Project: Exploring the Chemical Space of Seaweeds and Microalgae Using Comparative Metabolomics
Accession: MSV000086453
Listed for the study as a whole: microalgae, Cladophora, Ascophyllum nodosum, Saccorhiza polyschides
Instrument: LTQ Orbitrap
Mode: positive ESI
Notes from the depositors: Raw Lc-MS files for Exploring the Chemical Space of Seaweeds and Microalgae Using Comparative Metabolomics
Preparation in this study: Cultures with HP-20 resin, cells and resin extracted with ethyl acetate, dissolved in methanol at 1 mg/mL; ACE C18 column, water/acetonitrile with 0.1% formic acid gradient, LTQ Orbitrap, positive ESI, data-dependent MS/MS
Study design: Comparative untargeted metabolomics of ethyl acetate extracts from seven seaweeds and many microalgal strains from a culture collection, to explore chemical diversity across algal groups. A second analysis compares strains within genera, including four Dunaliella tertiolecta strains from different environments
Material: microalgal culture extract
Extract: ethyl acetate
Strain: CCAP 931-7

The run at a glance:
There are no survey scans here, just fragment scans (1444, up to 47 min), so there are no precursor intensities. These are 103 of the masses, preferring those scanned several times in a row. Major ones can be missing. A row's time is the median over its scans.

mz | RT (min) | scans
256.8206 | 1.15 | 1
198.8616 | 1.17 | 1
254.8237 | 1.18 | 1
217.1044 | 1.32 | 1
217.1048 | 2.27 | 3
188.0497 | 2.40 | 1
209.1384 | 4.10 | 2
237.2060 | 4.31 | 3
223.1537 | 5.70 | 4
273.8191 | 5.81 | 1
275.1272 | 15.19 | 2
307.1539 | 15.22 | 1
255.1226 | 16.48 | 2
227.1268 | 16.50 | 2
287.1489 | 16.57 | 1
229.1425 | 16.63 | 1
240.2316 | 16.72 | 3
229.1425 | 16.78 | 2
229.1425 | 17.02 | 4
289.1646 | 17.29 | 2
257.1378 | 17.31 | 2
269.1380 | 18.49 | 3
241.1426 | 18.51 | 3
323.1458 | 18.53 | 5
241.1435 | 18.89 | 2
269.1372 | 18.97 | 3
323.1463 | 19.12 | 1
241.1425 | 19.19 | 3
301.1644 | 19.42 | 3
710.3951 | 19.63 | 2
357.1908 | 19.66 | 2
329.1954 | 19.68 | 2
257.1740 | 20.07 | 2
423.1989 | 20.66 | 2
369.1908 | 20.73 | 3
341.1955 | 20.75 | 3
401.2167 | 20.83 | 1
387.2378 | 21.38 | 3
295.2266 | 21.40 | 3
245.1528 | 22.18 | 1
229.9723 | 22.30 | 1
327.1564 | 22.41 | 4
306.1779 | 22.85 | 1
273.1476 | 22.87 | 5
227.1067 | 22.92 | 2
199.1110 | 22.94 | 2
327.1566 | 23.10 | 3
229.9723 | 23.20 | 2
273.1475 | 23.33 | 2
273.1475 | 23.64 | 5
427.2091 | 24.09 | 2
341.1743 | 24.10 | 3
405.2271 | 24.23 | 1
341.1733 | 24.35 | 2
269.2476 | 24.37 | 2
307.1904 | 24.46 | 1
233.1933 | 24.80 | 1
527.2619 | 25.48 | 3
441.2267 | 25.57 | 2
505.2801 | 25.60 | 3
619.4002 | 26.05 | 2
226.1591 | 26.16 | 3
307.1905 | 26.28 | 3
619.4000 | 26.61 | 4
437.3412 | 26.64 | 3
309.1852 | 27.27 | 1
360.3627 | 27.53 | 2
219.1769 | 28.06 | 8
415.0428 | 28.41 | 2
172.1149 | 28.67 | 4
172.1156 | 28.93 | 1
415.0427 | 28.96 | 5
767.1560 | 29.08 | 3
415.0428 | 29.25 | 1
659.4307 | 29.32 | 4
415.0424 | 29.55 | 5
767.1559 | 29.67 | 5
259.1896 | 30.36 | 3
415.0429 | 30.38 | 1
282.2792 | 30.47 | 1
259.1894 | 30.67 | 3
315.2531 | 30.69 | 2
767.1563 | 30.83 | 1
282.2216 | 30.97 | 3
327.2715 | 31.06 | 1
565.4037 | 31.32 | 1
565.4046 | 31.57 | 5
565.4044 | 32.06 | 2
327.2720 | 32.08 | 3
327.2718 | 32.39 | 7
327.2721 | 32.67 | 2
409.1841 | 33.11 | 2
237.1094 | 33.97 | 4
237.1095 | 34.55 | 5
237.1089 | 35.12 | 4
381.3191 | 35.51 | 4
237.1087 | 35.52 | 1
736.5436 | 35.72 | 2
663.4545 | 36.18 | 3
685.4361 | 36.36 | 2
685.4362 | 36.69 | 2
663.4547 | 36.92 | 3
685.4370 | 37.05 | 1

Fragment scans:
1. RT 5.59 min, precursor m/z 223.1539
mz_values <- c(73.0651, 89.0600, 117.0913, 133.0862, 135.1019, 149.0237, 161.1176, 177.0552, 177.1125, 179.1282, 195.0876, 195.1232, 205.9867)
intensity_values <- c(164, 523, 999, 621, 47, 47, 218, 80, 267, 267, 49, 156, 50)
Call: [M+H]+ of C10H22O5; best candidate, uncertain: 3,6,9,12-Tetraoxatetradecan-1-ol, CCOCCOCCOCCOCCO. Confidence 0.60. Class: Organooxygen compounds.
Possible structures for C10H22O5 [M+H]+ (probability):
- 3,6,9,12-Tetraoxatetradecan-1-ol, CCOCCOCCOCCOCCO, p=60%
- something else, p=40%
Annotated peaks:
- 195.1232: C8H19O5+ (C2H4 lost)
- 179.1282: C8H19O4+ (C2H4O lost)
- 177.1125: C8H17O4+ (C2H6O lost)
- 161.1176: C8H17O3+ (C2H6O2 lost)
- 135.1019: C6H15O3+ (C4H8O2 lost)
- 133.0862: C6H13O3+ (C4H10O2 lost)
- 117.0913: C6H13O2+ (C4H10O3 lost)
- 89.0600: C4H9O2+ (C6H14O3 lost)
- 73.0651: C4H9O+ (C6H14O4 lost)

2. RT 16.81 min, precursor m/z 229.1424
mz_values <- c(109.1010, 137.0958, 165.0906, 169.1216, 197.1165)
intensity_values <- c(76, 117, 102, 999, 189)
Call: Ion C12H21O4+, likely [M+H]+ of C12H20O4; structure open. Confidence 0.77.
Annotated peaks:
- 197.1165: C11H17O3+ (CH4O lost)
- 169.1216: C10H17O2+ (C2H4O2 lost)
- 165.0906: C10H13O2+
- 137.0958: C9H13O+ (C3H8O3 lost)
- 109.1010: C8H13+ (C4H8O4 lost)

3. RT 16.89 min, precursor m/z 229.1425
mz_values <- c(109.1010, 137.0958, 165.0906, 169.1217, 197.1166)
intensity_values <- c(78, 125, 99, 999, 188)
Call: Ion C12H21O4+, likely [M+H]+ of C12H20O4; structure open. Confidence 0.77.
Annotated peaks:
- 197.1166: C11H17O3+ (CH4O lost)
- 169.1217: C10H17O2+ (C2H4O2 lost)
- 165.0906: C10H13O2+
- 137.0958: C9H13O+ (C3H8O3 lost)
- 109.1010: C8H13+ (C4H8O4 lost)

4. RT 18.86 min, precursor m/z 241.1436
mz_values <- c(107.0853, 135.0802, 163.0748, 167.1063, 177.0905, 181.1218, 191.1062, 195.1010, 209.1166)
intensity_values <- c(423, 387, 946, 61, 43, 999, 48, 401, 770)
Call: Ion C13H21O4+, likely [M+H]+ of C13H20O4; structure open. Confidence 0.92.
Annotated peaks:
- 209.1166: C12H17O3+ (CH4O lost)
- 191.1062: C12H15O2+
- 181.1218: C11H17O2+ (C2H4O2 lost)
- 177.0905: C11H13O2+
- 167.1063: C10H15O2+ (C3H6O2 lost)
- 163.0748: C10H11O2+
- 135.0802: C9H11O+ (C4H10O3 lost)
- 107.0853: C8H11+ (C5H10O4 lost)

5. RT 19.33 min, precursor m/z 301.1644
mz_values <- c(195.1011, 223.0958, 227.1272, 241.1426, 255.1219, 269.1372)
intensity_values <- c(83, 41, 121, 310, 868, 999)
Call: Ion C15H25O6+, likely [M+H]+ of C15H24O6; structure open. Confidence 0.87.
Annotated peaks:
- 255.1219: C13H19O5+ (C2H6O lost)
- 241.1426: C13H21O4+ (C2H4O2 lost)
- 227.1272: C12H19O4+ (C3H6O2 lost)
- 223.0958: C12H15O4+

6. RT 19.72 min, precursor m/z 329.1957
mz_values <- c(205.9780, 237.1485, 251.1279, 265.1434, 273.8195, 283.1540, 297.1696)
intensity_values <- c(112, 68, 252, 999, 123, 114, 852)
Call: Ion C17H29O6+, likely [M+H]+ of C17H28O6; structure open. Confidence 0.96.
Annotated peaks:
- 297.1696: C16H25O5+ (CH4O lost)
- 283.1540: C15H23O5+ (C2H6O lost)
- 265.1434: C15H21O4+
- 251.1279: C14H19O4+
- 237.1485: C14H21O3+ (C3H8O3 lost)

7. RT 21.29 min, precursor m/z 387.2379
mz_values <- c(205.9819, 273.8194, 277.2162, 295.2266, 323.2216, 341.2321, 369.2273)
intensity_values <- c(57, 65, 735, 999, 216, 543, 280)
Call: Ion C20H35O7+, likely [M+H]+ of C20H34O7; structure open. Confidence 0.92.
Annotated peaks:
- 369.2273: C20H33O6+ (H2O lost)
- 341.2321: C19H33O5+ (CH2O2 lost)
- 323.2216: C19H31O4+ (CH2O2 + H2O lost)
- 295.2266: C18H31O3+ (C2H4O4 lost)
- 277.2162: C18H29O2+ (C2H6O5 lost)

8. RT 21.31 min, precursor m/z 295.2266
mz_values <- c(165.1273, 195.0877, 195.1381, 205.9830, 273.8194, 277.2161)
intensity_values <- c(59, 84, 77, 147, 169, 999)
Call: Ion C18H31O3+, likely [M+H]+ of C18H30O3; structure open. Confidence 0.98.
Annotated peaks:
- 277.2161: C18H29O2+ (H2O lost)
- 195.1381: C12H19O2+ (C6H12O lost)
- 165.1273: C11H17O+ (C7H14O2 lost)

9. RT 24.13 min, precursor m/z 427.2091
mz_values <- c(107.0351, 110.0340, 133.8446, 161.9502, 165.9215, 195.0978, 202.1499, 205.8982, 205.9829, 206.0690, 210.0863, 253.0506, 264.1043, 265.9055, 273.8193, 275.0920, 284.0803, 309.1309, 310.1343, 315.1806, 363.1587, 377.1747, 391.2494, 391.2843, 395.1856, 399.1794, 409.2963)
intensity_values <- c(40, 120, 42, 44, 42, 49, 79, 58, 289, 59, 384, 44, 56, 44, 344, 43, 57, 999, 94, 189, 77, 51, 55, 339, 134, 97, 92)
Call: Ion C23H32NaO6+, likely [M+Na]+ of C23H32O6; structure open. This ion alone may not settle the call. Confidence 0.78.
Annotated peaks:
- 315.1806: C16H27O6+ (C7H5Na lost)
- 309.1309: C14H22NaO6+ (C9H10 lost)
- 275.0920: C15H15O5+ (C8H17NaO lost)

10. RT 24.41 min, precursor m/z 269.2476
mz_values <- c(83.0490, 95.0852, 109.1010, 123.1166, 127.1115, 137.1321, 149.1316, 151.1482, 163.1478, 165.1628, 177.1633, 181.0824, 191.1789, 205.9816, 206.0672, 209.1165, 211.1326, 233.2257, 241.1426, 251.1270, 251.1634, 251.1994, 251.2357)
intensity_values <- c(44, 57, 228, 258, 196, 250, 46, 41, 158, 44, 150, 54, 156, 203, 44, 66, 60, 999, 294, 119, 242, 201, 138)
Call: Ion C17H33O2+, likely [M+H]+ of C17H32O2; structure open. Confidence 0.92.
Possible structures for C17H32O2 [M+H]+ (probability):
- CC1CC(C(C)(C)C2CCC(O)C(C)C2)CCC1O, p=7%
- CC(O)CC1C(C)(O)CCC2C(C)(C)CCCC21C, p=6%
- CCC1(O)CCC2C(C)(C)CCCC2(C)C1CCO, p=3%
- something else, p=84%
Annotated peaks:
- 233.2257: C17H29+ (2 H2O lost)
- 191.1789: C14H23+
- 151.1482: C11H19+ (C6H14O2 lost)
- 137.1321: C10H17+ (C7H16O2 lost)
- 127.1115: C8H15O+ (C9H18O lost)
- 123.1166: C9H15+ (C8H18O2 lost)
- 109.1010: C8H13+ (C9H20O2 lost)
- 95.0852: C7H11+ (C10H22O2 lost)
- 83.0490: C5H7O+ (C12H26O lost)

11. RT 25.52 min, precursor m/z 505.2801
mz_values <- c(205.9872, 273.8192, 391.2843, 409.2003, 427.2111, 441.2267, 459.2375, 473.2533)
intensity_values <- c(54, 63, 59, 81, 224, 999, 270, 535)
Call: Ion C28H41O8+, likely [M+H]+ of C28H40O8; structure open. Confidence 0.73.
Annotated peaks:
- 473.2533: C27H37O7+ (CH4O lost)
- 459.2375: C26H35O7+ (C2H6O lost)
- 441.2267: C26H33O6+
- 427.2111: C25H31O6+
- 409.2003: C25H29O5+
- 391.2843: C24H39O4+ (C4H2O4 lost)

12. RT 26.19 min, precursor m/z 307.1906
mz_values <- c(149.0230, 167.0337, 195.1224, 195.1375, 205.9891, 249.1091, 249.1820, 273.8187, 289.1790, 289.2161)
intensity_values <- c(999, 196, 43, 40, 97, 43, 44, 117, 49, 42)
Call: Ion C18H27O4+, likely [M+H]+ of C18H26O4; structure open. Confidence 0.98. Class: Benzene and substituted derivatives.
Annotated peaks:
- 289.1790: C18H25O3+ (H2O lost)
- 195.1375: C12H19O2+ (C6H8O2 lost)
- 167.0337: C8H7O4+ (C10H20 lost)
- 149.0230: C8H5O3+ (C10H22O lost)

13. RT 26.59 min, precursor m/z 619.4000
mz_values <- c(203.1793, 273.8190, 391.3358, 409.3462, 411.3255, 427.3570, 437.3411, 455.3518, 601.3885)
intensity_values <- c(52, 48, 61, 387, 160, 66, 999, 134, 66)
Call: Ion C39H55O6+, likely [M+H]+ of C39H54O6; structure open. Confidence 0.92. Class: Prenol lipids.
Possible structures for C39H54O6 [M+H]+ (probability):
- CC1CCC2(C(=O)O)CCC3(C)C(=CCC4C5(C)CC(O)C(OC(=O)C=Cc6ccc(O)cc6)C(C)(C)C5CCC43C)C2C1C, p=16%
- 3-O-cis-Coumaroylmaslinic acid, CC1(C)CCC2(C(=O)O)CCC3(C)C(=CCC4C5(C)CC(O)C(OC(=O)C=Cc6ccc(O)cc6)C(C)(C)C5CCC43C)C2C1, p=10%
- coumaroylhederagenin, CC1(C)CCC2(C(=O)O)CCC3(C)C(=CCC4C5(C)CCC(O)C(C)(COC(=O)C=Cc6ccc(O)cc6)C5CCC43C)C2C1, p=5%
- something else, p=69%
Annotated peaks:
- 601.3885: C39H53O5+ (H2O lost)
- 455.3518: C30H47O3+ (C9H8O3 lost)
- 437.3411: C30H45O2+ (C9H10O4 lost)
- 427.3570: C29H47O2+ (C10H8O4 lost)
- 411.3255: C28H43O2+
- 409.3462: C29H45O+
- 391.3358: C29H43+
- 203.1793: C15H23+

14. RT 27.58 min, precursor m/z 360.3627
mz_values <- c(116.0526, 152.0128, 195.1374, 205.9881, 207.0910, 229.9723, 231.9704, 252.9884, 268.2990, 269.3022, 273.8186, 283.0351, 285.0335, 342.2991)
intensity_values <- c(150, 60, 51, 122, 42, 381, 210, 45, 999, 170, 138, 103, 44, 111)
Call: [M]+ of C25H46N; probably Cetalkonium, CCCCCCCCCCCCCCCC[N+](C)(C)Cc1ccccc1 or a near isomer. Much of the strong signal is not assigned to this ion.

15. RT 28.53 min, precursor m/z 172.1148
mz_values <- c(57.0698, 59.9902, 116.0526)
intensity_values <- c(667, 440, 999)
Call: Ion C9H18NS+, likely [M+H]+ of C9H17NS; structure open. Confidence 0.79.
Possible structures for C9H17NS [M+H]+ (probability):
- CC1=NC(CC(C)C)SC1C, p=13%
- something else, p=87%
Annotated peaks:
- 116.0526: C5H10NS+ (C4H8 lost)
- 59.9902: CH2NS+ (C8H16 lost)
- 57.0698: C4H9+ (C5H9NS lost)

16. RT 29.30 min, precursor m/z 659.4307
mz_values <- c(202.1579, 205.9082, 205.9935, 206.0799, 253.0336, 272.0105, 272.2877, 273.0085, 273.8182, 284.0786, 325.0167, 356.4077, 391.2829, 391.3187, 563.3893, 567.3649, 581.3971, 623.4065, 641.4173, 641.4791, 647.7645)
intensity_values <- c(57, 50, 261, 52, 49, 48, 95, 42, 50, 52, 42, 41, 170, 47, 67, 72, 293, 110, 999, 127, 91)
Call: Ion C42H59O6+, likely [M+H]+ of C42H58O6; structure open.

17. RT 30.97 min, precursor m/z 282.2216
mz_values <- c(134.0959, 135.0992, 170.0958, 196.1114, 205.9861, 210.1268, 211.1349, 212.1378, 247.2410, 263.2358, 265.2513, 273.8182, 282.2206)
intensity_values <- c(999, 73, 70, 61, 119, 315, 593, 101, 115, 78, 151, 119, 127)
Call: Ion C20H28N+, likely [M+H]+ of C20H27N; structure open. Confidence 0.96. Class: Benzene and substituted derivatives.
Possible structures for C20H27N [M+H]+ (probability):
- N-phenyl-4-(2,4,4-trimethylpentan-2-yl)aniline, CC(C)(C)CC(C)(C)c1ccc(Nc2ccccc2)cc1, p=32%
- DBDPA, CC(C)(C)c1ccc(Nc2ccc(C(C)(C)C)cc2)cc1, p=4%
- something else, p=64%
Annotated peaks:
- 282.2206: C20H28N+ precursor
- 211.1349: C15H17N+•
- 210.1268: C15H16N+ (C5H12 lost)
- 196.1114: C14H14N+ (C6H14 lost)
- 170.0958: C12H12N+ (C8H16 lost)
- 134.0959: C9H12N+ (C11H16 lost)

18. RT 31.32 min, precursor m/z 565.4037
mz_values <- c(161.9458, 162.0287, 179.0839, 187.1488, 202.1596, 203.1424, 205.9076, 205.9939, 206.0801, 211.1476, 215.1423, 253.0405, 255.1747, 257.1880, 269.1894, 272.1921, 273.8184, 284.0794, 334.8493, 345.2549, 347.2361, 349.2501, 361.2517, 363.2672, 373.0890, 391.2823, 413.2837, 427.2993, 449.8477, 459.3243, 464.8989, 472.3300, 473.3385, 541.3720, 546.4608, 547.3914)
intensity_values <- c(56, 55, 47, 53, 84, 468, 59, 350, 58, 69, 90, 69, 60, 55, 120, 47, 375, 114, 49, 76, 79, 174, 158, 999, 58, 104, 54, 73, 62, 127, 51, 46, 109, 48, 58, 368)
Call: Tentatively Canthaxanthin (Euglenanone), CC(C=CC=C(C)C=CC1=C(C)C(=O)CCC1(C)C)=CC=CC=C(C)C=CC=C(C)C=CC1=C(C)C(=O)CCC1(C)C or a related isomer (C40H52O2, [M+H]+). Confidence 0.66. Class: Prenol lipids.
Possible structures for C40H52O2 [M+H]+ (probability):
- Canthaxanthin (Euglenanone), CC(C=CC=C(C)C=CC1=C(C)C(=O)CCC1(C)C)=CC=CC=C(C)C=CC=C(C)C=CC1=C(C)C(=O)CCC1(C)C, p=16%
- something else, p=84%
Annotated peaks:
- 459.3243: C32H43O2+ (C8H10 lost)
- 427.2993: C31H39O+ (C9H14O lost)
- 413.2837: C30H37O+ (C10H16O lost)
- 363.2672: C26H35O+
- 361.2517: C26H33O+
- 347.2361: C25H31O+
- 269.1894: C19H25O+
- 255.1747: C18H23O+
- 215.1423: C15H19O+
- 211.1476: C16H19+
- 203.1424: C14H19O+
- 187.1488: C14H19+

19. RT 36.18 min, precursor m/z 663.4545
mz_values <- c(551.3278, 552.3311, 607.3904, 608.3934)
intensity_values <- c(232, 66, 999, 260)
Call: [M+H]+ of C42H63O4P; probably Tris(2,4-di-tert-butylphenyl)phosphate, CC(C)(C)c1ccc(OP(=O)(Oc2ccc(C(C)(C)C)cc2C(C)(C)C)Oc2ccc(C(C)(C)C)cc2C(C)(C)C)c(C(C)(C)C)c1 or a near isomer. Confidence 0.82. Class: Organic phosphoric acids and derivatives.
Possible structures for C42H63O4P [M+H]+ (probability):
- Tris(2,4-di-tert-butylphenyl)phosphate, CC(C)(C)c1ccc(OP(=O)(Oc2ccc(C(C)(C)C)cc2C(C)(C)C)Oc2ccc(C(C)(C)C)cc2C(C)(C)C)c(C(C)(C)C)c1, p=43%
- something else, p=57%
Annotated peaks:
- 607.3904: C38H56O4P+ (C4H8 lost)
- 551.3278: C34H48O4P+ (C8H16 lost)

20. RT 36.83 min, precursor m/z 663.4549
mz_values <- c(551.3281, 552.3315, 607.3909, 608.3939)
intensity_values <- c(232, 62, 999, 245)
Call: [M+H]+ of C42H63O4P; probably Tris(2,4-di-tert-butylphenyl)phosphate, CC(C)(C)c1ccc(OP(=O)(Oc2ccc(C(C)(C)C)cc2C(C)(C)C)Oc2ccc(C(C)(C)C)cc2C(C)(C)C)c(C(C)(C)C)c1 or a near isomer. Confidence 0.82. Class: Organic phosphoric acids and derivatives.
Possible structures for C42H63O4P [M+H]+ (probability):
- Tris(2,4-di-tert-butylphenyl)phosphate, CC(C)(C)c1ccc(OP(=O)(Oc2ccc(C(C)(C)C)cc2C(C)(C)C)Oc2ccc(C(C)(C)C)cc2C(C)(C)C)c(C(C)(C)C)c1, p=43%
- something else, p=57%
Annotated peaks:
- 607.3909: C38H56O4P+ (C4H8 lost)
- 551.3281: C34H48O4P+ (C8H16 lost)

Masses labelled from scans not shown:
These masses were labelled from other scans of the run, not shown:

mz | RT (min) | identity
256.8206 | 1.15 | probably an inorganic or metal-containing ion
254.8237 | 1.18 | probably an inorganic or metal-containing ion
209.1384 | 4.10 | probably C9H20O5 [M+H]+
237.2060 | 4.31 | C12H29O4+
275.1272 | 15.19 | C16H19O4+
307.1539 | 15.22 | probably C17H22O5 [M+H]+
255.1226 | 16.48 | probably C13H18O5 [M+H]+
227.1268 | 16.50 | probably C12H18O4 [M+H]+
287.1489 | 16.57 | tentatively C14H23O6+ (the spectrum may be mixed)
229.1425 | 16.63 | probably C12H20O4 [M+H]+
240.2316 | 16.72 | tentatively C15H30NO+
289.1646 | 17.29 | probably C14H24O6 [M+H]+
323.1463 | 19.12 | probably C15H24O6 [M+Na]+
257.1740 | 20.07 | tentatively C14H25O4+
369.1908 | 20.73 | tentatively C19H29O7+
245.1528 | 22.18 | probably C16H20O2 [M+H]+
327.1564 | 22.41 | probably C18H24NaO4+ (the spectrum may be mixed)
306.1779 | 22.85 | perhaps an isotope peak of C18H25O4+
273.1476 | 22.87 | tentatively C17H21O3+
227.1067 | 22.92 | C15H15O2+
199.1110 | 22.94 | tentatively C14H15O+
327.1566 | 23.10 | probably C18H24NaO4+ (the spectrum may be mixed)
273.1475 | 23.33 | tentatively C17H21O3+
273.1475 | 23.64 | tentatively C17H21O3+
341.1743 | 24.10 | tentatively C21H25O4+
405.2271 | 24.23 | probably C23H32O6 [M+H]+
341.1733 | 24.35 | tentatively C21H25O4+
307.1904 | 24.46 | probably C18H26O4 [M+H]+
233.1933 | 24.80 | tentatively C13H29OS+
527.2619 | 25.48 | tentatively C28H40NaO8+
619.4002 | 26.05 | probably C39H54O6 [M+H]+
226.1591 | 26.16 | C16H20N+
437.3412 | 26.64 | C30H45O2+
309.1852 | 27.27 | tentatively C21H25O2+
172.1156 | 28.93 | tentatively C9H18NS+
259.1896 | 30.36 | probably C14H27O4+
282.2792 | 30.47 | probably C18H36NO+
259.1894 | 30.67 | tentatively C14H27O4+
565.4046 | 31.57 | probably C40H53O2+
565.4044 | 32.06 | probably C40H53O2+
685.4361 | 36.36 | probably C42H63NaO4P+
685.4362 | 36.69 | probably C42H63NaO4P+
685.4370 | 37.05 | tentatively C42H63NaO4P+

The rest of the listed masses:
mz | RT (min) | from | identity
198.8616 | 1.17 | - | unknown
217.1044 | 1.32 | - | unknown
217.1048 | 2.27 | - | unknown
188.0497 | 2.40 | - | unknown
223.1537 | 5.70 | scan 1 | tentatively 3,6,9,12-Tetraoxatetradecan-1-ol, C10H22O5 [M+H]+, usually a lab contaminant
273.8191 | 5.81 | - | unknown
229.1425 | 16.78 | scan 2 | probably C12H20O4 [M+H]+
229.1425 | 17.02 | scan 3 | probably C12H20O4 [M+H]+
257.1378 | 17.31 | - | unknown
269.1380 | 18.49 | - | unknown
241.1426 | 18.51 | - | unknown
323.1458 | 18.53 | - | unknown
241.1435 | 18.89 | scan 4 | probably C13H20O4 [M+H]+
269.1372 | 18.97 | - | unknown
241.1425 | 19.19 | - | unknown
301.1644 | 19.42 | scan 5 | probably C15H24O6 [M+H]+
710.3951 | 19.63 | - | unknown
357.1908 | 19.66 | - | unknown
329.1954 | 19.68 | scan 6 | probably C17H28O6 [M+H]+
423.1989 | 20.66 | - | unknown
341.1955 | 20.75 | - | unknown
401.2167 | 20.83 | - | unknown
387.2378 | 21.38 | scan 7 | probably C20H34O7 [M+H]+
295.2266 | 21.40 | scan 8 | probably C18H30O3 [M+H]+
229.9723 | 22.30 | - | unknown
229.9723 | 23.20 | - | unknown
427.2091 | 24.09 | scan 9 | probably C23H32O6 [M+Na]+
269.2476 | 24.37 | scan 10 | probably C17H32O2 [M+H]+
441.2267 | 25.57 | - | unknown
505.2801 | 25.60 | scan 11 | probably C28H40O8 [M+H]+
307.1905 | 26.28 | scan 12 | probably C18H26O4 [M+H]+
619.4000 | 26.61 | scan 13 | probably C39H54O6 [M+H]+
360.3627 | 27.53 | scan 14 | likely Cetalkonium or an isomer, C25H46N [M]+ (the spectrum may be mixed), usually a lab contaminant
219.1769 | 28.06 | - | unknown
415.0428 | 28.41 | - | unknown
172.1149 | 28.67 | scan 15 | probably C9H17NS [M+H]+
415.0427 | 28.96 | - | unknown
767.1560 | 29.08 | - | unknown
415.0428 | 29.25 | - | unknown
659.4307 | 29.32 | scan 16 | probably C42H58O6 [M+H]+
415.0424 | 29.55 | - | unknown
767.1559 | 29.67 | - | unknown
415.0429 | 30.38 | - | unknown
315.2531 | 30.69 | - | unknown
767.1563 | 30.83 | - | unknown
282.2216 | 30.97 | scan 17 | probably C20H27N [M+H]+
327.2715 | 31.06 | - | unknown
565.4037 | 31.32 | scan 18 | tentatively Canthaxanthin (Euglenanone) or an isomer, C40H52O2 [M+H]+
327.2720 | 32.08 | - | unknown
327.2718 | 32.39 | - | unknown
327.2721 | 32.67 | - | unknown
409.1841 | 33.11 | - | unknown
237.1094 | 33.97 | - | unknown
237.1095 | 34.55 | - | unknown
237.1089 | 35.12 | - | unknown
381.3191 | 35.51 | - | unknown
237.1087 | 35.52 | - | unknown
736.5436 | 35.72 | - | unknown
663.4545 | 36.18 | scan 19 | likely Tris(2,4-di-tert-butylphenyl)phosphate or an isomer, C42H63O4P [M+H]+, usually a lab contaminant
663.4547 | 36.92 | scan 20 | likely Tris(2,4-di-tert-butylphenyl)phosphate or an isomer, C42H63O4P [M+H]+, usually a lab contaminant

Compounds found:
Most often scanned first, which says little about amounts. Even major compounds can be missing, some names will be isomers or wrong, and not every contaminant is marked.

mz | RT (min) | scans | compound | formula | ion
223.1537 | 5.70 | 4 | tentatively 3,6,9,12-Tetraoxatetradecan-1-ol, usually a lab contaminant | C10H22O5 | [M+H]+
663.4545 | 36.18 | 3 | likely Tris(2,4-di-tert-butylphenyl)phosphate or an isomer, usually a lab contaminant | C42H63O4P | [M+H]+
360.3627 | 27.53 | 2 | likely Cetalkonium or an isomer (the spectrum may be mixed), usually a lab contaminant | C25H46N | [M]+
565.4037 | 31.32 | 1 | tentatively Canthaxanthin (Euglenanone) or an isomer | C40H52O2 | [M+H]+